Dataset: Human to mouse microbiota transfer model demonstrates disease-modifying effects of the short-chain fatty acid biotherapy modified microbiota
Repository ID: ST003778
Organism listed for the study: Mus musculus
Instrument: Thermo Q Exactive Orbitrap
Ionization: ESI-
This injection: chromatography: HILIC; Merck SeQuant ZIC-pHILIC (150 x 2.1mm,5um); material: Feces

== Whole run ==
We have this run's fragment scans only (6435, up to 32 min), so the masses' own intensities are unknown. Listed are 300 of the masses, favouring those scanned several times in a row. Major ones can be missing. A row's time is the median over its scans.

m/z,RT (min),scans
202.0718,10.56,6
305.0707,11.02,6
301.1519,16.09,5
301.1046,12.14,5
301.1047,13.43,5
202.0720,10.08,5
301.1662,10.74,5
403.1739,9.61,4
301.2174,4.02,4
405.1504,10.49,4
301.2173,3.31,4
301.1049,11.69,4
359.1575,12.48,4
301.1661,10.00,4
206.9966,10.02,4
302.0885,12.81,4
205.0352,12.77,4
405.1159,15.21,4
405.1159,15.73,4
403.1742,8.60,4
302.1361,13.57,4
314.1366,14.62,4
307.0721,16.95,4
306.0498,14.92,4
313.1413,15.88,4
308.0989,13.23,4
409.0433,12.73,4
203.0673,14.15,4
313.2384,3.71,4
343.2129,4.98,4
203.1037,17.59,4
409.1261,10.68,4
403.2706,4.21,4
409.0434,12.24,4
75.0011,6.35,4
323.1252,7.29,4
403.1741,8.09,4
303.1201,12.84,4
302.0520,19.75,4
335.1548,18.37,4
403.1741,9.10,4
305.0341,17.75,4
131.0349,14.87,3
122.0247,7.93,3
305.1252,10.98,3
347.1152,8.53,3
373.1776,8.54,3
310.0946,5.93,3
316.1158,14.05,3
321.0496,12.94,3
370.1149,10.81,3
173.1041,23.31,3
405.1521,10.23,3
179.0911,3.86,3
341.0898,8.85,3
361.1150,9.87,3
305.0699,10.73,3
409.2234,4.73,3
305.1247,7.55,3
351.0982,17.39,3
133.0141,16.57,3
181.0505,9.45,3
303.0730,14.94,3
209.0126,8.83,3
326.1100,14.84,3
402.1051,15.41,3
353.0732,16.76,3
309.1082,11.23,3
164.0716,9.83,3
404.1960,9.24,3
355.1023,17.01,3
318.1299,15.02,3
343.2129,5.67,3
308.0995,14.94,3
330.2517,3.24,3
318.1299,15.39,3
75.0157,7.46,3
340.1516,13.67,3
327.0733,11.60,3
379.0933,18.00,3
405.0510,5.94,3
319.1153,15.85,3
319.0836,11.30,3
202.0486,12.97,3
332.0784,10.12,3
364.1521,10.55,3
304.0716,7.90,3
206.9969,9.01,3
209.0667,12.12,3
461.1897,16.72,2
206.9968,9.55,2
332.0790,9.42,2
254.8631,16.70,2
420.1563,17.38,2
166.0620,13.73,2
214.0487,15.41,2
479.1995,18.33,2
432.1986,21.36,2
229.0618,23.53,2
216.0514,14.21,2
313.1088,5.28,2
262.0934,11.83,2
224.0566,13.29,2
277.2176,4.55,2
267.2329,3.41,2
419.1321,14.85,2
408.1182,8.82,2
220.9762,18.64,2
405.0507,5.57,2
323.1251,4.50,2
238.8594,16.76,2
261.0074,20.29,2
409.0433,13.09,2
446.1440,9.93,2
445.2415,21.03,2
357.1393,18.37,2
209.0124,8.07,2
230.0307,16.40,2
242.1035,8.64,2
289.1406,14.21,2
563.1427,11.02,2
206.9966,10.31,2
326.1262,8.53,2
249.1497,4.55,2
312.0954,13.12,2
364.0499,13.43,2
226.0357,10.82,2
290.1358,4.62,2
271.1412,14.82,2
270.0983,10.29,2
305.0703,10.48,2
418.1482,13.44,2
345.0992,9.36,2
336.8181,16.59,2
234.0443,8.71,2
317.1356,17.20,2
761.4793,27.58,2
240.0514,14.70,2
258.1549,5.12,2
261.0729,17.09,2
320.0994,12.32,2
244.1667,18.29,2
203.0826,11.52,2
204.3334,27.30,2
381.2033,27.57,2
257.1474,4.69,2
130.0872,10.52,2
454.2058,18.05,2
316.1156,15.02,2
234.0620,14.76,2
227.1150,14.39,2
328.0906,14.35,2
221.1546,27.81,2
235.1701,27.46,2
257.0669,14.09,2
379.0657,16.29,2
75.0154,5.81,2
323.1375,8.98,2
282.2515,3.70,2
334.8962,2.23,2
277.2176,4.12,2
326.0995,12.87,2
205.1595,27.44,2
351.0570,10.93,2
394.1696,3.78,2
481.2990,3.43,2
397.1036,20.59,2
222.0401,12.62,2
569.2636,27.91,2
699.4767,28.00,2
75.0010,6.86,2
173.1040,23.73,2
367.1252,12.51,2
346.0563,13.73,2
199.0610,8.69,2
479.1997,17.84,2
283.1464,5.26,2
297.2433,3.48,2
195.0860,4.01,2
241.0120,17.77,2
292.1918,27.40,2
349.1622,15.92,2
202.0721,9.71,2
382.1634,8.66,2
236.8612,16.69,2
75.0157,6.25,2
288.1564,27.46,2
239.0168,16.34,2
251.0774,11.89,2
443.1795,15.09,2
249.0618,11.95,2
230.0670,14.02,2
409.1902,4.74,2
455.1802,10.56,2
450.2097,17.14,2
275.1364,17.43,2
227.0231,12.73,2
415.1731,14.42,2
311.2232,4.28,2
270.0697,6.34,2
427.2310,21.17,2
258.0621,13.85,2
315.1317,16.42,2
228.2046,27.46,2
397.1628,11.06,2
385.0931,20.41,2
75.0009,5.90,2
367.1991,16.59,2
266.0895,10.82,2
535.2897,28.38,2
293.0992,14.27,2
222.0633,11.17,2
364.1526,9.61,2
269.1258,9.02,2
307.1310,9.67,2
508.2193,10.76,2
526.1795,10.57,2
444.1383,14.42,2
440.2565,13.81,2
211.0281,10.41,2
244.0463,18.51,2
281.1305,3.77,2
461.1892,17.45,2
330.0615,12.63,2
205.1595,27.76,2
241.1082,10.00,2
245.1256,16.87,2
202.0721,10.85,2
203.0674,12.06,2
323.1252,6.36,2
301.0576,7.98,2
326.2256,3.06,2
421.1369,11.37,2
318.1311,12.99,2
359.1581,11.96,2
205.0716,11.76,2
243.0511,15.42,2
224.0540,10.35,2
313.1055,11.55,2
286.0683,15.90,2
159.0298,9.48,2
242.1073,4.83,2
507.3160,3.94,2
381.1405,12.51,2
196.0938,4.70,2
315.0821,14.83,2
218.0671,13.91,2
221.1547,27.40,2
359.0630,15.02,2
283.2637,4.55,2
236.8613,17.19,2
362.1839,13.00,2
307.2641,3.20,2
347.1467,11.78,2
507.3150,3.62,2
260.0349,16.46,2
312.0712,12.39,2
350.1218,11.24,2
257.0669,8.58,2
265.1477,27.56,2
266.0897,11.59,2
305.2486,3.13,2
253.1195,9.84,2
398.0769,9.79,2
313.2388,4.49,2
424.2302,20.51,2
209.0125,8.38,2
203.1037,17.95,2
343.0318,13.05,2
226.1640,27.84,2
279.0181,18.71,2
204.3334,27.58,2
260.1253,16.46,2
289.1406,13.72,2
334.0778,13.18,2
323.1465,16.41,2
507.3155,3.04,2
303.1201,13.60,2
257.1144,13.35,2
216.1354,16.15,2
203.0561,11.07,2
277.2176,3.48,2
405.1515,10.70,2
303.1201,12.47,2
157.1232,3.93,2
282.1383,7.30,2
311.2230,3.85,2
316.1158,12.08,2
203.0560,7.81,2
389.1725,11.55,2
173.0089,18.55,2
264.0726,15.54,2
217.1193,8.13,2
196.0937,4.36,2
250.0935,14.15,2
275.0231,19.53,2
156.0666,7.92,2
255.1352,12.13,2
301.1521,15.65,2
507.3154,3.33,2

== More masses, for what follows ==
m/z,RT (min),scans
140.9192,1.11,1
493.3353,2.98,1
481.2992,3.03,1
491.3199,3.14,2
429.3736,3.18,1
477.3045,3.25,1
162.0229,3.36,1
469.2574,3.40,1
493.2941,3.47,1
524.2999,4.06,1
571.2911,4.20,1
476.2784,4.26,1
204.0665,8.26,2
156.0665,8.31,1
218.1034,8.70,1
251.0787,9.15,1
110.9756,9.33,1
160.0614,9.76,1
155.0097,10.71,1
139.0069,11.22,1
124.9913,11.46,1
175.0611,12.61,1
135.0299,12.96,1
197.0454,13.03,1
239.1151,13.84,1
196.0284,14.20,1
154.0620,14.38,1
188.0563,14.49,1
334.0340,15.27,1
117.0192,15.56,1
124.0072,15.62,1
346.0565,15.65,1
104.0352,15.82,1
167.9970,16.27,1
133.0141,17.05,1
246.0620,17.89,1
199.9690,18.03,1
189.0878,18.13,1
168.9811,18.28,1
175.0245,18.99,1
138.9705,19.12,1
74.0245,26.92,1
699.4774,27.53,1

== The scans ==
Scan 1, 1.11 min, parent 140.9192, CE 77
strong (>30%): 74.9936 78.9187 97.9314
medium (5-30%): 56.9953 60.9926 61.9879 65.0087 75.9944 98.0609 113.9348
[M-H]- of CH3BrO3; best candidate, uncertain: bromomethanetriol, OC(O)(O)Br. Some main peaks are unassigned, so the spectrum may be mixed. The spectrum may be mixed.

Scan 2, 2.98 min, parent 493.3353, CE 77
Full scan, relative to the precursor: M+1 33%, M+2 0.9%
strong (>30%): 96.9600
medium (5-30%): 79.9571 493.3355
Likely beta-Sitosteryl sulfate, CCC(CCC(C)C1CCC2C3CC=C4CC(OS(=O)(=O)O)CCC4(C)C3CCC12C)C(C)C or a close isomer (C29H50O4S, [M-H]-). Confidence 0.72. Likely class: Steroids and steroid derivatives.
Peaks:
  96.9600 HO4S-
  493.3355 C29H49O4S- precursor
Ranked candidates for C29H50O4S [M-H]-:
  beta-Sitosteryl sulfate, CCC(CCC(C)C1CCC2C3CC=C4CC(OS(=O)(=O)O)CCC4(C)C3CCC12C)C(C)C: 20%
  not listed: 80%

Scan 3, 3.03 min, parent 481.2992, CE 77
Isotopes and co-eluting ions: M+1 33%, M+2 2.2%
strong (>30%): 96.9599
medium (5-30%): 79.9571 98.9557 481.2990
Tentatively larsucosterol, CC(CCCC(C)(C)O)C1CCC2C3CC=C4CC(OS(=O)(=O)O)CCC4(C)C3CCC12C or a related isomer (C27H46O5S, [M-H]-). Confidence 0.52. Likely class: Steroids and steroid derivatives.
Peaks:
  96.9599 HO4S-
  481.2990 C27H45O5S- precursor
Ranked candidates for C27H46O5S [M-H]-:
  larsucosterol, CC(CCCC(C)(C)O)C1CCC2C3CC=C4CC(OS(=O)(=O)O)CCC4(C)C3CCC12C: 27%
  CC(C)CCCC(C)C1CCC2C3CC4OC45CC(OS(=O)(=O)O)CCC5(C)C3CCC12C: 15%
  hydroxycholesterol 24-sulfate, CC(C)C(CCC(C)C1CCC2C3CC=C4CC(O)CCC4(C)C3CCC12C)OS(=O)(=O)O: 12%
  hydroxycholesterol 3-sulfate, CC(C)C(O)CCC(C)C1CCC2C3CC=C4CC(OS(=O)(=O)O)CCC4(C)C3CCC12C: 6%
  not listed: 40%

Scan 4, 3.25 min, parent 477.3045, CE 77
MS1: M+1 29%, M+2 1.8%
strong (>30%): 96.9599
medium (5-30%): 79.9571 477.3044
Likely CC(C)C(C)C=CC(C)C1CCC2C3CC=C4CC(OS(=O)(=O)O)CCC4(C)C3CCC12C or a close isomer (C28H46O4S, [M-H]-). Confidence 0.86. Likely class: Steroids and steroid derivatives.
Peaks:
  96.9599 HO4S-
  477.3044 C28H45O4S- precursor
Ranked candidates for C28H46O4S [M-H]-:
  CC(C)C(C)C=CC(C)C1CCC2C3CC=C4CC(OS(=O)(=O)O)CCC4(C)C3CCC12C: 32%
  C=CC(C)CCCC(C)C1CCC2C3CC=C4CC(OS(=O)(=O)O)CCC4(C)C3CCC12C: 4%
  not listed: 64%

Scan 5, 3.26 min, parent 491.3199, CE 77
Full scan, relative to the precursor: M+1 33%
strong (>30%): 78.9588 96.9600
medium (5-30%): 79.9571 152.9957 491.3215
Likely CCC(C=CC(C)C1CCC2C3CC=C4CC(OS(=O)(=O)O)CCC4(C)C3CCC12C)C(C)C or a close isomer (C29H48O4S, [M-H]-). Confidence 0.81. Likely class: Steroids and steroid derivatives.
Peaks:
  96.9600 HO4S-
  491.3215 C29H47O4S- precursor
Ranked candidates for C29H48O4S [M-H]-:
  CCC(C=CC(C)C1CCC2C3CC=C4CC(OS(=O)(=O)O)CCC4(C)C3CCC12C)C(C)C: 21%
  Hymenosulfate, CC(=CC(C)C1CCC2C3CC=C4CC(OS(=O)(=O)O)CCC4(C)C3CCC12C)C(C)C(C)C: 4%
  not listed: 75%

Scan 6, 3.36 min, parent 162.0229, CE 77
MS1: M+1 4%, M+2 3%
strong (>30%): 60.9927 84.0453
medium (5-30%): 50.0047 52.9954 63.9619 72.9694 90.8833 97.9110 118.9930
[M-H]- of C5H9NO3S; best candidate, uncertain: N-acetyl-l-cysteine, CC(=O)NC(CS)C(=O)O. Confidence 0.52.
Peaks:
  60.9927 CHO3-
  84.0453 C4H6NO- loss of CH2O2S
Ranked candidates for C5H9NO3S [M-H]-:
  N-acetyl-l-cysteine, CC(=O)NC(CS)C(=O)O: 52%
  Tiopronin, CC(S)C(=O)NCC(=O)O: 3%
  not listed: 45%

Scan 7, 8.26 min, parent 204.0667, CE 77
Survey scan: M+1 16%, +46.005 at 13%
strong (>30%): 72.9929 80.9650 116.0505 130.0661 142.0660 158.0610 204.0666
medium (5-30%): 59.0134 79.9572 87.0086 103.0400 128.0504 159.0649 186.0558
[M-H]- of C11H11NO3. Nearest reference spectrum Indolelactic acid, O=C(O)C(O)Cc1c[nH]c2ccccc12; the fit is partial, so an isomer is as likely. Class: Organoheterocyclic compounds / Indoles and derivatives.
Peaks:
  72.9929 C2HO3-
  116.0505 C8H6N- loss of C3H4O3
  128.0504 C9H6N- loss of C2H4O3
  130.0661 C9H8N- loss of C2H2O3
  142.0660 C10H8N- loss of CH2O3
  158.0610 C10H8NO- loss of CH2O2
  186.0558 C11H8NO2- loss of H2O
  204.0666 C11H10NO3- precursor

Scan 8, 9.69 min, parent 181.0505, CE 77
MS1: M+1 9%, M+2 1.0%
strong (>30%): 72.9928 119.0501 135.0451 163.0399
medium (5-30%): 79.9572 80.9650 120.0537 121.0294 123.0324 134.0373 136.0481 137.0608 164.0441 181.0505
Tentative: Hydroxyphenyllactic acid (C9H10O4, [M-H]-), O=C(O)C(O)Cc1ccc(O)cc1, or a close isomer. Alternative with the same formula: 4-Hydroxyphenyllactic acid (CC(O)(C(=O)O)c1ccc(O)cc1). Compound class: Phenylpropanoic acids.
Peaks:
  72.9928 C2HO3-
  119.0501 C8H7O- loss of CH2O3
  121.0294 C7H5O2- loss of C2H4O2
  134.0373 C8H6O2-•
  135.0451 C8H7O2- loss of CH2O2
  163.0399 C9H7O3- loss of H2O
  181.0505 C9H9O4- precursor

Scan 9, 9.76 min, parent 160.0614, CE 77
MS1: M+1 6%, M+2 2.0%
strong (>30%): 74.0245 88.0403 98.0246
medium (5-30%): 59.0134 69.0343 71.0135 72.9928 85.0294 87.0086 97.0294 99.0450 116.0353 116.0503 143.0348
Tentatively N-acetyl-threonine, CC(=O)NC(C(=O)O)C(C)O or a related isomer (C6H11NO4, [M-H]-). Confidence 0.59. Likely class: Carboxylic acids and derivatives.
Peaks:
  59.0134 C2H3O2-
  69.0343 C4H5O- loss of C2H5NO3
  71.0135 C3H3O2- loss of C3H7NO2
  72.9928 C2HO3- loss of C4H9NO
  74.0245 C2H4NO2- loss of C4H6O2
  85.0294 C4H5O2- loss of C2H5NO2
  87.0086 C3H3O3- loss of C3H7NO
  88.0403 C3H6NO2- loss of C3H4O2
  97.0294 C5H5O2- loss of CH5NO2
  98.0246 C4H4NO2- loss of C2H6O2
  99.0450 C5H7O2- loss of CH3NO2
  116.0353 C4H6NO3- loss of C2H4O
  143.0348 C6H7O4- loss of NH3
Ranked candidates for C6H11NO4 [M-H]-:
  N-acetyl-threonine, CC(=O)NC(C(=O)O)C(C)O: 44%
  not listed: 56%

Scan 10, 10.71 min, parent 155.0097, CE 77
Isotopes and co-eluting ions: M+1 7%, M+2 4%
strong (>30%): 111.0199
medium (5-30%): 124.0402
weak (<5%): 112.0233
Likely Orotic acid, O=C(O)c1cc(O)nc(O)n1 (C5H4N2O4, [M-H]-). Confidence 0.81.
Peaks:
  111.0199 C4H3N2O2- loss of CO2
Ranked candidates for C5H4N2O4 [M-H]-:
  Orotic acid, O=C(O)c1cc(O)nc(O)n1: 81%
  not listed: 19%

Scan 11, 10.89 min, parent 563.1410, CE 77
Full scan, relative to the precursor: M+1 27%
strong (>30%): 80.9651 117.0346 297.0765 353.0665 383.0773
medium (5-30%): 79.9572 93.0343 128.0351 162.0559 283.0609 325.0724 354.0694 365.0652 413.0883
[M-H]- of C26H28O14. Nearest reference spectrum Schaftoside, O=c1cc(-c2ccc(O)cc2)oc2c(C3OCC(O)C(O)C3O)c(O)c(C3OC(CO)C(O)C(O)C3O)c(O)c12; the fit is partial, so an isomer is as likely. Could also be Isoschaftoside (O=c1cc(-c2ccc(O)cc2)oc2c(C3OC(CO)C(O)C(O)C3O)c(O)c(C3OCC(O)C(O)C3O)c(O)c12).
Peaks:
  93.0343 C6H5O-
  117.0346 C8H5O-
  283.0609 C16H11O5-
  297.0765 C17H13O5-
  325.0724 C18H13O6-
  353.0665 C19H13O7-
  365.0652 C20H13O7-
  383.0773 C20H15O8-
  413.0883 C21H17O9-

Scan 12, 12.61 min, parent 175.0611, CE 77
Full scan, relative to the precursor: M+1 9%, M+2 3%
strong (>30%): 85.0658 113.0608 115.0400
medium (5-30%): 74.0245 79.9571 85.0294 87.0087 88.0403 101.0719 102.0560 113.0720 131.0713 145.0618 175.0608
Formula C7H12O5, ion [M-H]-. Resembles 2-Isopropylmalic acid (O=C(O)CC(O)(C(=O)O)C(C)C) but not peak for peak; possibly an isomer.
Peaks:
  85.0658 C5H9O- loss of C2H2O4
  113.0608 C6H9O2- loss of CH2O3
  115.0400 C5H7O3- loss of C2H4O2
  131.0713 C6H11O3- loss of CO2
  175.0608 C7H11O5- precursor

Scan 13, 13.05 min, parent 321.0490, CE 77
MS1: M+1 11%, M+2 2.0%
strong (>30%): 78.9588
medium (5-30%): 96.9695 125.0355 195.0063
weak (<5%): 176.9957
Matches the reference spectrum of Thymidine 5'-monophosphate. Formula C10H15N2O8P, ion [M-H]-, structure Cc1cn(C2CC(O)C(COP(=O)(O)O)O2)c(=O)[nH]c1=O. Belongs to Nucleosides, nucleotides, and analogues / Pyrimidine nucleotides.
Peaks:
  78.9588 O3P- metaphosphate
  96.9695 H2O4P- dihydrogen phosphate
  125.0355 C5H5N2O2- (piece *n1cc(C)c(=O)[nH]c1=O)
  176.9957 C5H6O5P-
  195.0063 C5H8O6P- (piece *C1CC(O)C(COP(=O)(O)O)O1)

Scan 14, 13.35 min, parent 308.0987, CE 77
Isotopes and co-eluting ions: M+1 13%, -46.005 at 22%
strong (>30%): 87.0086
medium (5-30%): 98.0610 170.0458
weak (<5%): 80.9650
Putatively N-acetylneuraminate (C11H19NO9, [M-H]-): CC(=O)NC1C(O)CC(O)(C(=O)O)OC1C(O)C(O)CO Alternative with the same formula: Aceneuramic acid (CC(=O)NC(C(O)CC(=O)C(=O)O)C(O)C(O)C(O)CO).
Peaks:
  87.0086 C3H3O3-
  98.0610 C5H8NO-
  170.0458 C7H8NO4-

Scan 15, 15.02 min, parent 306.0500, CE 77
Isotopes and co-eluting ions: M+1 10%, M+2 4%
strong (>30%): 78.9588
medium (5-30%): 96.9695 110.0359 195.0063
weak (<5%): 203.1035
Neutral formula C9H14N3O7P ([M-H]-); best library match 2'-deoxycytidine 5'-monophosphate, SMILES Nc1ccn(C2CC(O)C(COP(=O)(O)O)O2)c(=O)n1.
Peaks:
  78.9588 O3P- metaphosphate
  96.9695 H2O4P- dihydrogen phosphate
  110.0359 C4H4N3O- (piece *n1ccc(N)nc1=O)
  195.0063 C5H8O6P- (piece *C1CC(O)C(COP(=O)(O)O)O1)

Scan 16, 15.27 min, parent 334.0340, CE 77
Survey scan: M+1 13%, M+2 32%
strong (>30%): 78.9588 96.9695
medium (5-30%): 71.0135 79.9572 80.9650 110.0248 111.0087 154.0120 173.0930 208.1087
[M-H]- of C11H14NO9P; best candidate, uncertain: nicotinate mononucleotide, O=C([O-])c1ccc[n+](C2OC(COP(=O)(O)O)C(O)C2O)c1. Confidence 0.61.
Peaks:
  71.0135 C3H3O2-
  78.9588 O3P-
  96.9695 H2O4P-
  110.0248 C5H4NO2-
  111.0087 C5H3O3-
Ranked candidates for C11H14NO9P [M-H]-:
  nicotinate mononucleotide, O=C([O-])c1ccc[n+](C2OC(COP(=O)(O)O)C(O)C2O)c1: 61%
  not listed: 39%

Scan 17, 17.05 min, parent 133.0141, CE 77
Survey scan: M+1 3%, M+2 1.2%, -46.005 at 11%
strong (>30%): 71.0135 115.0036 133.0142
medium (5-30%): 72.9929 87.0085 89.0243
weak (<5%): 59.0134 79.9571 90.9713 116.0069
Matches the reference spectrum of Malic acid. Formula C4H6O5, ion [M-H]-, structure O=C(O)CC(O)C(=O)O. (Organic acids and derivatives / Hydroxy acids and derivatives).
Peaks:
  71.0135 C3H3O2- loss of CH2O3
  72.9929 C2HO3- loss of C2H4O2
  87.0085 C3H3O3- loss of CH2O2
  89.0243 C3H5O3- loss of CO2
  115.0036 C4H3O4- loss of H2O
  133.0142 C4H5O5- precursor

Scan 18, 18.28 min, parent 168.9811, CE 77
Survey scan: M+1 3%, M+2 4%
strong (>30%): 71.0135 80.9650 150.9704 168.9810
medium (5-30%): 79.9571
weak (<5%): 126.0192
Likely 3-sulfolactic acid, O=C(O)C(O)CS(=O)(=O)O (C3H6O6S, [M-H]-). Confidence 0.76.
Peaks:
  71.0135 C3H3O2- loss of H2O4S
  80.9650 HO3S- loss of C3H4O3
  150.9704 C3H3O5S- loss of H2O
  168.9810 C3H5O6S- precursor
Ranked candidates for C3H6O6S [M-H]-:
  3-sulfolactic acid, O=C(O)C(O)CS(=O)(=O)O: 76%
  not listed: 24%

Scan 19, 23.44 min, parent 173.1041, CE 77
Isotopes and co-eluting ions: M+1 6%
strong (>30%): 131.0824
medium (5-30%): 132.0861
Putatively Arginine (C6H14N4O2, [M-H]-): N=C(N)NCCCC(N)C(=O)O. Class: Organic acids and derivatives / Carboxylic acids and derivatives.
Peaks:
  131.0824 C5H11N2O2- loss of CH2N2

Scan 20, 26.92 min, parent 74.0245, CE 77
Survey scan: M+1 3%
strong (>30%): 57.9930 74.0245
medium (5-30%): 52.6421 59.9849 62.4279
Likely Acetohydroxamic acid, CC(=O)NO (C2H5NO2, [M-H]-). Confidence 0.80. Likely class: Carboxylic acids and derivatives.
Peaks:
  57.9930 CNO2- loss of CH4
  74.0245 C2H4NO2- precursor
Ranked candidates for C2H5NO2 [M-H]-:
  Acetohydroxamic acid, CC(=O)NO: 80%
  not listed: 20%

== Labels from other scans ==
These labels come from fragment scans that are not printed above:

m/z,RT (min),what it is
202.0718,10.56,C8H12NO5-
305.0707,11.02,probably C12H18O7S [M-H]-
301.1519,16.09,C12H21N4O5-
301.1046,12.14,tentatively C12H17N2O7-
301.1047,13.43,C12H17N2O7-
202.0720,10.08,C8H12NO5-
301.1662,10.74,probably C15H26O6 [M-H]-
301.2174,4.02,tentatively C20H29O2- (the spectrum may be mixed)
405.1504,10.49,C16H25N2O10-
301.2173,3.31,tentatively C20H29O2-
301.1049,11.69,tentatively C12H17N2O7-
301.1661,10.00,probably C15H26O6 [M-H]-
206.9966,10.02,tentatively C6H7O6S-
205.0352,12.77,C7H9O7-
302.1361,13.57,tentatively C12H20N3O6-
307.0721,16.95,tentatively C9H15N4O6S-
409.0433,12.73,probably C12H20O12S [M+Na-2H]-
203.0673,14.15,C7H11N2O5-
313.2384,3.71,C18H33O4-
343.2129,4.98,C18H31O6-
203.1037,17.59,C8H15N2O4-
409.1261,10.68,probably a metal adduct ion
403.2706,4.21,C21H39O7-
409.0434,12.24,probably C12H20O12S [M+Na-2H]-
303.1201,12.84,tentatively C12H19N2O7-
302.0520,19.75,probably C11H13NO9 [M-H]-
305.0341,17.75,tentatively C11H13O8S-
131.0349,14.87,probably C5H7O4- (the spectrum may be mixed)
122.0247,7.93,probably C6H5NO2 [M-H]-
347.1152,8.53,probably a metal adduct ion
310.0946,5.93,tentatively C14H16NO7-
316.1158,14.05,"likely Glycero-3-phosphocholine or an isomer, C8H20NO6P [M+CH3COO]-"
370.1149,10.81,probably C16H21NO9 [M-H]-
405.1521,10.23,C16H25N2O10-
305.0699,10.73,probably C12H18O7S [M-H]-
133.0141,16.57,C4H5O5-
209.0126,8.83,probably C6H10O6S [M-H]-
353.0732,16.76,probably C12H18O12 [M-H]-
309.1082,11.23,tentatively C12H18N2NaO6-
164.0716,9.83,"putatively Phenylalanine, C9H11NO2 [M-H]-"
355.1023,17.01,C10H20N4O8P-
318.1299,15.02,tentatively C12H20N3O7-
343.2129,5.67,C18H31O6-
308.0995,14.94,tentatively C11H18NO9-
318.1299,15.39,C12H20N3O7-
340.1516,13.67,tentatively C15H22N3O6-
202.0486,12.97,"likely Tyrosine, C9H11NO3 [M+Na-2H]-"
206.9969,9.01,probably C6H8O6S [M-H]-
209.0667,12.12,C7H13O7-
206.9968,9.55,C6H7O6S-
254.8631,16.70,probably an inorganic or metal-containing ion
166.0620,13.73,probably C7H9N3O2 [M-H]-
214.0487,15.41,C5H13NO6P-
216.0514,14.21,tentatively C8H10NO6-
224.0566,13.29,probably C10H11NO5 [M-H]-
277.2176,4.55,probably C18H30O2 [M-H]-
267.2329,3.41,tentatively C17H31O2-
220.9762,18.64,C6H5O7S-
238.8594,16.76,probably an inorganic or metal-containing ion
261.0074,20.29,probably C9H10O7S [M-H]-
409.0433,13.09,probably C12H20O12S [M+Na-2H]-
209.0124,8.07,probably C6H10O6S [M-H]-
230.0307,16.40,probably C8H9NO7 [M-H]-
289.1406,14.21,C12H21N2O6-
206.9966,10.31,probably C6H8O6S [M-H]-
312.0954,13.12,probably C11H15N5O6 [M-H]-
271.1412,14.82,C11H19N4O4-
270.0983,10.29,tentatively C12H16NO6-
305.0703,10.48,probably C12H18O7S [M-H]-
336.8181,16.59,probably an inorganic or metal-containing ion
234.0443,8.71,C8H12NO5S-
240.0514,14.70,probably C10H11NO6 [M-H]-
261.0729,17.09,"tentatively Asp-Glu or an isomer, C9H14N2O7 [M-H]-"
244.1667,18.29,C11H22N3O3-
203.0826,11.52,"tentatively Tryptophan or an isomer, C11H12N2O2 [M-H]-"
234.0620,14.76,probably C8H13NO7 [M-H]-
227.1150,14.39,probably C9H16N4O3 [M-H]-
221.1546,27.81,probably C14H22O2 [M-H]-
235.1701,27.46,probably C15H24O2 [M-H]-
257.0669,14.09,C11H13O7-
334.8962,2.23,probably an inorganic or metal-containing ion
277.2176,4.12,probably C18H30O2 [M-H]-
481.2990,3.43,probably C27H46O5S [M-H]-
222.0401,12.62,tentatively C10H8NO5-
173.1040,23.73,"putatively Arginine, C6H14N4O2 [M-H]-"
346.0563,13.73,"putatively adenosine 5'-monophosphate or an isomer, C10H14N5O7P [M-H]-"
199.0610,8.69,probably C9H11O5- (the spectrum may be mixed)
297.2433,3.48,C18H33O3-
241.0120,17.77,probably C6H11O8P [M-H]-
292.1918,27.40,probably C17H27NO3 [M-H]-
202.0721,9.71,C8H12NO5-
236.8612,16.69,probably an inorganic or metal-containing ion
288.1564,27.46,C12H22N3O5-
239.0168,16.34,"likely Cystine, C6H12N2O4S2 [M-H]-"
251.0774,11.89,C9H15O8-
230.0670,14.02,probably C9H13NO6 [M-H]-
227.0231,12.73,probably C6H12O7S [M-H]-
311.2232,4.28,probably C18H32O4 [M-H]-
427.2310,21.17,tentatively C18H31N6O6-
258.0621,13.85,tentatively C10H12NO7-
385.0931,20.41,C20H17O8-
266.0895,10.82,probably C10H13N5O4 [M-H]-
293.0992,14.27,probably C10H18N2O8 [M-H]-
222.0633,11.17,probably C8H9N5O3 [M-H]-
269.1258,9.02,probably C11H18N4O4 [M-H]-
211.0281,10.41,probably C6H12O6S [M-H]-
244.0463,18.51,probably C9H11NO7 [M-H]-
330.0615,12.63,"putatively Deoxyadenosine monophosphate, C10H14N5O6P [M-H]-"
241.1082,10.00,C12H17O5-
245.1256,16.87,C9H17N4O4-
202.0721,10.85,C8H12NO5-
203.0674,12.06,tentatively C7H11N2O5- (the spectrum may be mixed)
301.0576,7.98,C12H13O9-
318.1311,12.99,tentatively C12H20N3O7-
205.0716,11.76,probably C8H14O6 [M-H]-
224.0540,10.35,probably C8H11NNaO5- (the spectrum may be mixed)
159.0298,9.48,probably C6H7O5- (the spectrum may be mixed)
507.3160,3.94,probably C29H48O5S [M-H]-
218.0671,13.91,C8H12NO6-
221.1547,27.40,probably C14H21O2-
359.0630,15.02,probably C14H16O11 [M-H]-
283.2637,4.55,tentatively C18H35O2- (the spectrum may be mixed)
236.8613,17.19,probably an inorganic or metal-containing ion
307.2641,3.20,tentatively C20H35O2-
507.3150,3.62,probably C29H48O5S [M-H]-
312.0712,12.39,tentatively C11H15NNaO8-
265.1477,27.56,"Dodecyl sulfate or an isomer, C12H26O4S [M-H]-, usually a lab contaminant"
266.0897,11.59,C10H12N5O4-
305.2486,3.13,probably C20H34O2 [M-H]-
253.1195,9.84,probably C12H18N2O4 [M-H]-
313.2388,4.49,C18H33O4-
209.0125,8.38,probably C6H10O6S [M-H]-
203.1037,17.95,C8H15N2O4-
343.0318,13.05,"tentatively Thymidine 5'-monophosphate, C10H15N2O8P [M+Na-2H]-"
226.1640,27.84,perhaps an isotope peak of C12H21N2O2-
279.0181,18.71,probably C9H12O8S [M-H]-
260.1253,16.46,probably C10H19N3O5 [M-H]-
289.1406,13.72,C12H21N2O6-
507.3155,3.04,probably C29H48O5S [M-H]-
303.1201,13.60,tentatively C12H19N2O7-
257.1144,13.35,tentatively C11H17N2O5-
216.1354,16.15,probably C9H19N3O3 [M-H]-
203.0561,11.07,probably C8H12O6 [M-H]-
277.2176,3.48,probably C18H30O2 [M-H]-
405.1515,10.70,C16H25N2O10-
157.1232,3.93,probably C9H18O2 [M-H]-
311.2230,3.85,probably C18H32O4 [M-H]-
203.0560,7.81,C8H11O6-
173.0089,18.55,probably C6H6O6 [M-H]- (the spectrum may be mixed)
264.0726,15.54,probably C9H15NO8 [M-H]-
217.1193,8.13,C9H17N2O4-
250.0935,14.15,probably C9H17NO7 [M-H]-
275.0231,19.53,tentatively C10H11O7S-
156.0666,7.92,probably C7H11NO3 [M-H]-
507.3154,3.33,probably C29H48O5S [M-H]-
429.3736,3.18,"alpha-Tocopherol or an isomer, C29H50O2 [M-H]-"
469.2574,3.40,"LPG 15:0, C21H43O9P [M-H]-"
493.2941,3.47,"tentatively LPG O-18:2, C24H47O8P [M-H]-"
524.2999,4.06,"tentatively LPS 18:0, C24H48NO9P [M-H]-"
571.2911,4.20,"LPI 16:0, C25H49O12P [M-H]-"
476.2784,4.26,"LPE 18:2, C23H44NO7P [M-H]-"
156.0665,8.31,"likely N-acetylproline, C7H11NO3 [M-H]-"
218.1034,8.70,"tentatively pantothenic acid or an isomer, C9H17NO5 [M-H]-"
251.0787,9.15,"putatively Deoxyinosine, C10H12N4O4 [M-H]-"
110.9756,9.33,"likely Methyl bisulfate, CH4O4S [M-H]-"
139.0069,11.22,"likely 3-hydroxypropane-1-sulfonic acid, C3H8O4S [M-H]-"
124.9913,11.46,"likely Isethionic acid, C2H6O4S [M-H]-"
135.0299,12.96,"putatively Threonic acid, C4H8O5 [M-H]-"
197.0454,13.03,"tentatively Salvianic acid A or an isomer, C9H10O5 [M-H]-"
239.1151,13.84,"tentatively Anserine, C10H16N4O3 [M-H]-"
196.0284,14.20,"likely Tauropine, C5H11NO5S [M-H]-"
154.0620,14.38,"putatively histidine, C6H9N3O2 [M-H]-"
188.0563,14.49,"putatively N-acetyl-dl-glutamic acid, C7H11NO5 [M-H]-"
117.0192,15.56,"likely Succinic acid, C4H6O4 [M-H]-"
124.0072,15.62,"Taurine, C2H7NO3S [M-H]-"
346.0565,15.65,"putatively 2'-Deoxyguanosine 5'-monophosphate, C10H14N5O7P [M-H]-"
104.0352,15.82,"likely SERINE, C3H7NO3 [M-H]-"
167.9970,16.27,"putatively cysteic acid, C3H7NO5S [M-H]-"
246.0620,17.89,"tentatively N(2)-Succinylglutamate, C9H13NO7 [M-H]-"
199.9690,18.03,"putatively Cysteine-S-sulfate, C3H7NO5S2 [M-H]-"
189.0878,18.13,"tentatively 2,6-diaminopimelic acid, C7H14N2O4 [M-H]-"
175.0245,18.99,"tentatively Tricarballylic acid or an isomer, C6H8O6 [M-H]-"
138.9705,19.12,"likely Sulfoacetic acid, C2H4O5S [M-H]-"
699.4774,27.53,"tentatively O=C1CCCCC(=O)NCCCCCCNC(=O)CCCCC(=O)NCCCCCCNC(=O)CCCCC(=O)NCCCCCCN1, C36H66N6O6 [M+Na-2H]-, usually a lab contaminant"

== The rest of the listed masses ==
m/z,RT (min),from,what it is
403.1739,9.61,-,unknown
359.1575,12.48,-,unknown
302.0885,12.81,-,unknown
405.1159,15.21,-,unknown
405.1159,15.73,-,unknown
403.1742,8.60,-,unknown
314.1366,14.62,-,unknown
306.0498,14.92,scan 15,"putatively 2'-deoxycytidine 5'-monophosphate, C9H14N3O7P [M-H]-"
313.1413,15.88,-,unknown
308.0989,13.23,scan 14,"putatively N-acetylneuraminate or an isomer, C11H19NO9 [M-H]-"
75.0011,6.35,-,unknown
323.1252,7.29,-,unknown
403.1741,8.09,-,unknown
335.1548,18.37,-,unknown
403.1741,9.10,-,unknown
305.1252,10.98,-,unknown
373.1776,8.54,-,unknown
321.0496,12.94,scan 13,"putatively Thymidine 5'-monophosphate, C10H15N2O8P [M-H]-"
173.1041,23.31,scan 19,"putatively Arginine, C6H14N4O2 [M-H]-"
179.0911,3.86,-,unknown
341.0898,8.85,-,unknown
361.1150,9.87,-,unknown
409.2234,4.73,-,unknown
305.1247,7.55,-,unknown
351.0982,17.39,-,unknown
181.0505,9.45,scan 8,"tentatively Hydroxyphenyllactic acid or an isomer, C9H10O4 [M-H]-"
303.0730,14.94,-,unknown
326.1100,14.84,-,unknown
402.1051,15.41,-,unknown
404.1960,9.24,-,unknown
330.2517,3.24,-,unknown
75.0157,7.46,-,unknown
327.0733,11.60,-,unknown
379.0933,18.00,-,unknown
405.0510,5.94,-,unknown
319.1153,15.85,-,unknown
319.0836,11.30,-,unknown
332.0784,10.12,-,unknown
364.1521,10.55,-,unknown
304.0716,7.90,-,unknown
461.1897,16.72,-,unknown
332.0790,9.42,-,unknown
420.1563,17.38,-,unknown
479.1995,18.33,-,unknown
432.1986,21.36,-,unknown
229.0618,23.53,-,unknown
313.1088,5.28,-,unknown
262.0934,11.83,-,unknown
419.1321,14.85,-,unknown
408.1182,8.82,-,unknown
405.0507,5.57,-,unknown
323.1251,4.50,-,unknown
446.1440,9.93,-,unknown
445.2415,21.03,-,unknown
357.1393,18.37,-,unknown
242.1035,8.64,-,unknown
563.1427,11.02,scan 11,"tentatively Schaftoside or an isomer, C26H28O14 [M-H]-"
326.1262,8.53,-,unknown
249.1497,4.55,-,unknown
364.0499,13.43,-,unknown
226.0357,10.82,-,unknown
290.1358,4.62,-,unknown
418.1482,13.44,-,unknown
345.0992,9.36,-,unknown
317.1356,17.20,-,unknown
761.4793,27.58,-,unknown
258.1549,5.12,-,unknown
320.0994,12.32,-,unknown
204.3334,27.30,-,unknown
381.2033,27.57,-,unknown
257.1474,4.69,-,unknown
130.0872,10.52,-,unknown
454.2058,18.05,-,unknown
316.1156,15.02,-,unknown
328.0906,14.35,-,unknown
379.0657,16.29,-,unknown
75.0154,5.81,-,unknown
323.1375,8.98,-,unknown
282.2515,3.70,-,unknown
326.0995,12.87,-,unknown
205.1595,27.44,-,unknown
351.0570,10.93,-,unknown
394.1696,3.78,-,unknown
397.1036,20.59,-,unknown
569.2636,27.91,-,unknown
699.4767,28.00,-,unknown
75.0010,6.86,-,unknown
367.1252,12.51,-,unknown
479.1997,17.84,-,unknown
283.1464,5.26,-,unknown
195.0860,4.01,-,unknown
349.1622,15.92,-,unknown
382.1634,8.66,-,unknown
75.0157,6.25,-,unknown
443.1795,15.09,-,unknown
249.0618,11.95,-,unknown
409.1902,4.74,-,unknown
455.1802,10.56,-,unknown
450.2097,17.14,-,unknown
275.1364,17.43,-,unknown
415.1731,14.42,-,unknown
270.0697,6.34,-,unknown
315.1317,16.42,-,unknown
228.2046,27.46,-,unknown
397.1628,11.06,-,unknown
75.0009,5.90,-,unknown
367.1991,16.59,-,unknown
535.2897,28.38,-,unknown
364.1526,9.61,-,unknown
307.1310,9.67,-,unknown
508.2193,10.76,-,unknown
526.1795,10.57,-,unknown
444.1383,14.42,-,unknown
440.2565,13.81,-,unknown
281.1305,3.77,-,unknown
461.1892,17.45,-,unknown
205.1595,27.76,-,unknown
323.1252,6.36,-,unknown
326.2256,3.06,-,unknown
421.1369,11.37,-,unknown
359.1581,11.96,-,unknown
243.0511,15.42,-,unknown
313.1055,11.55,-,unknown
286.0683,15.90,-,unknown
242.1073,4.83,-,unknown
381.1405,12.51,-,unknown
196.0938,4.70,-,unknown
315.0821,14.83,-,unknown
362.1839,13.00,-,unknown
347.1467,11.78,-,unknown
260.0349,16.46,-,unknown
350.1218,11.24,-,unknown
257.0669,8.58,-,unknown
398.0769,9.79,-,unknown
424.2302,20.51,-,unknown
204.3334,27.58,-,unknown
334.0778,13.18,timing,probably [M+Na-2H]- of the molecule that gives 312.0954 (C11H15N5O6)
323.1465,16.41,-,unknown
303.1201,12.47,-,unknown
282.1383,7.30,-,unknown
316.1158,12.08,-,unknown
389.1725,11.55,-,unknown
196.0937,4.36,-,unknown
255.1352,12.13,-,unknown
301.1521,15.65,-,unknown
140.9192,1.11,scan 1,"tentatively bromomethanetriol, CH3BrO3 [M-H]- (the spectrum may be mixed)"
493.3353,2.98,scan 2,"likely beta-Sitosteryl sulfate or an isomer, C29H50O4S [M-H]-"
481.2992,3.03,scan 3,"tentatively larsucosterol or an isomer, C27H46O5S [M-H]-"
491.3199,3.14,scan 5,"likely CCC(C=CC(C)C1CCC2C3CC=C4CC(OS(=O)(=O)O)CCC4(C)C3CCC12C)C(C)C or an isomer, C29H48O4S [M-H]-"
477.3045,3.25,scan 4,"likely CC(C)C(C)C=CC(C)C1CCC2C3CC=C4CC(OS(=O)(=O)O)CCC4(C)C3CCC12C or an isomer, C28H46O4S [M-H]-"
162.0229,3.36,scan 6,"tentatively N-acetyl-l-cysteine, C5H9NO3S [M-H]-"
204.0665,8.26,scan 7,"tentatively Indolelactic acid or an isomer, C11H11NO3 [M-H]-"
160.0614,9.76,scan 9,"tentatively N-acetyl-threonine or an isomer, C6H11NO4 [M-H]-"
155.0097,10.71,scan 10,"likely Orotic acid, C5H4N2O4 [M-H]-"
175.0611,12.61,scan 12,"tentatively 2-Isopropylmalic acid or an isomer, C7H12O5 [M-H]-"
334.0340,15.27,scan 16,"tentatively nicotinate mononucleotide, C11H14NO9P [M-H]-"
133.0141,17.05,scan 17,"putatively Malic acid, C4H6O5 [M-H]-"
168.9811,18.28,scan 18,"likely 3-sulfolactic acid, C3H6O6S [M-H]-"
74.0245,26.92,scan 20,"likely Acetohydroxamic acid, C2H5NO2 [M-H]-"

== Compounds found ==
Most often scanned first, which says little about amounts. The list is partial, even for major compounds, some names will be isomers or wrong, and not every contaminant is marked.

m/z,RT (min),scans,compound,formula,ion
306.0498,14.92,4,putatively 2'-deoxycytidine 5'-monophosphate,C9H14N3O7P,[M-H]-
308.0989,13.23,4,putatively N-acetylneuraminate or an isomer,C11H19NO9,[M-H]-
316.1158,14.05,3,likely Glycero-3-phosphocholine or an isomer,C8H20NO6P,[M+CH3COO]-
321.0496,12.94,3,putatively Thymidine 5'-monophosphate,C10H15N2O8P,[M-H]-
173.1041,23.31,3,putatively Arginine,C6H14N4O2,[M-H]-
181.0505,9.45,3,tentatively Hydroxyphenyllactic acid or an isomer,C9H10O4,[M-H]-
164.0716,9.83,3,putatively Phenylalanine,C9H11NO2,[M-H]-
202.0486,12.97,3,likely Tyrosine,C9H11NO3,[M+Na-2H]-
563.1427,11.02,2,tentatively Schaftoside or an isomer,C26H28O14,[M-H]-
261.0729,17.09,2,tentatively Asp-Glu or an isomer,C9H14N2O7,[M-H]-
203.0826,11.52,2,tentatively Tryptophan or an isomer,C11H12N2O2,[M-H]-
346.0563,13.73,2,putatively adenosine 5'-monophosphate or an isomer,C10H14N5O7P,[M-H]-
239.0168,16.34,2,likely Cystine,C6H12N2O4S2,[M-H]-
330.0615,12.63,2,putatively Deoxyadenosine monophosphate,C10H14N5O6P,[M-H]-
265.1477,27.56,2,"Dodecyl sulfate or an isomer, usually a lab contaminant",C12H26O4S,[M-H]-
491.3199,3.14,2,likely CCC(C=CC(C)C1CCC2C3CC=C4CC(OS(=O)(=O)O)CCC4(C)C3CCC12C)C(C)C or an isomer,C29H48O4S,[M-H]-
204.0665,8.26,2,tentatively Indolelactic acid or an isomer,C11H11NO3,[M-H]-
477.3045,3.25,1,likely CC(C)C(C)C=CC(C)C1CCC2C3CC=C4CC(OS(=O)(=O)O)CCC4(C)C3CCC12C or an isomer,C28H46O4S,[M-H]-
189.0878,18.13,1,"tentatively 2,6-diaminopimelic acid",C7H14N2O4,[M-H]-
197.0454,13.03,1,tentatively Salvianic acid A or an isomer,C9H10O5,[M-H]-
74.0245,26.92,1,likely Acetohydroxamic acid,C2H5NO2,[M-H]-
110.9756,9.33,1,likely Methyl bisulfate,CH4O4S,[M-H]-
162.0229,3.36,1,tentatively N-acetyl-l-cysteine,C5H9NO3S,[M-H]-
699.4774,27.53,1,"tentatively O=C1CCCCC(=O)NCCCCCCNC(=O)CCCCC(=O)NCCCCCCNC(=O)CCCCC(=O)NCCCCCCN1, usually a lab contaminant",C36H66N6O6,[M+Na-2H]-
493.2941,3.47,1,tentatively LPG O-18:2,C24H47O8P,[M-H]-
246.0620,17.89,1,tentatively N(2)-Succinylglutamate,C9H13NO7,[M-H]-
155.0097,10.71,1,likely Orotic acid,C5H4N2O4,[M-H]-
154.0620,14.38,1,putatively histidine,C6H9N3O2,[M-H]-
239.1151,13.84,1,tentatively Anserine,C10H16N4O3,[M-H]-
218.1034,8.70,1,tentatively pantothenic acid or an isomer,C9H17NO5,[M-H]-
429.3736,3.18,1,alpha-Tocopherol or an isomer,C29H50O2,[M-H]-
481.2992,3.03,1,tentatively larsucosterol or an isomer,C27H46O5S,[M-H]-
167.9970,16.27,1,putatively cysteic acid,C3H7NO5S,[M-H]-
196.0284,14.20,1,likely Tauropine,C5H11NO5S,[M-H]-
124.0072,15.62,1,Taurine,C2H7NO3S,[M-H]-
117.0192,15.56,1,likely Succinic acid,C4H6O4,[M-H]-
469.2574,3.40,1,LPG 15:0,C21H43O9P,[M-H]-
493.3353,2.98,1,likely beta-Sitosteryl sulfate or an isomer,C29H50O4S,[M-H]-
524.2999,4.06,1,tentatively LPS 18:0,C24H48NO9P,[M-H]-
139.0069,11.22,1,likely 3-hydroxypropane-1-sulfonic acid,C3H8O4S,[M-H]-
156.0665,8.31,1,likely N-acetylproline,C7H11NO3,[M-H]-
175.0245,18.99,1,tentatively Tricarballylic acid or an isomer,C6H8O6,[M-H]-
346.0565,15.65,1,putatively 2'-Deoxyguanosine 5'-monophosphate,C10H14N5O7P,[M-H]-
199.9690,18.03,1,putatively Cysteine-S-sulfate,C3H7NO5S2,[M-H]-
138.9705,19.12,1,likely Sulfoacetic acid,C2H4O5S,[M-H]-
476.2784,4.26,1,LPE 18:2,C23H44NO7P,[M-H]-
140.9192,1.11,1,tentatively bromomethanetriol (the spectrum may be mixed),CH3BrO3,[M-H]-
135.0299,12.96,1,putatively Threonic acid,C4H8O5,[M-H]-
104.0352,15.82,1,likely SERINE,C3H7NO3,[M-H]-
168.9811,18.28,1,likely 3-sulfolactic acid,C3H6O6S,[M-H]-
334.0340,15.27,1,tentatively nicotinate mononucleotide,C11H14NO9P,[M-H]-
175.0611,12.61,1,tentatively 2-Isopropylmalic acid or an isomer,C7H12O5,[M-H]-
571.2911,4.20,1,LPI 16:0,C25H49O12P,[M-H]-
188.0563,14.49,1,putatively N-acetyl-dl-glutamic acid,C7H11NO5,[M-H]-
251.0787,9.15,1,putatively Deoxyinosine,C10H12N4O4,[M-H]-
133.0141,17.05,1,putatively Malic acid,C4H6O5,[M-H]-
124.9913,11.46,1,likely Isethionic acid,C2H6O4S,[M-H]-
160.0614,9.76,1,tentatively N-acetyl-threonine or an isomer,C6H11NO4,[M-H]-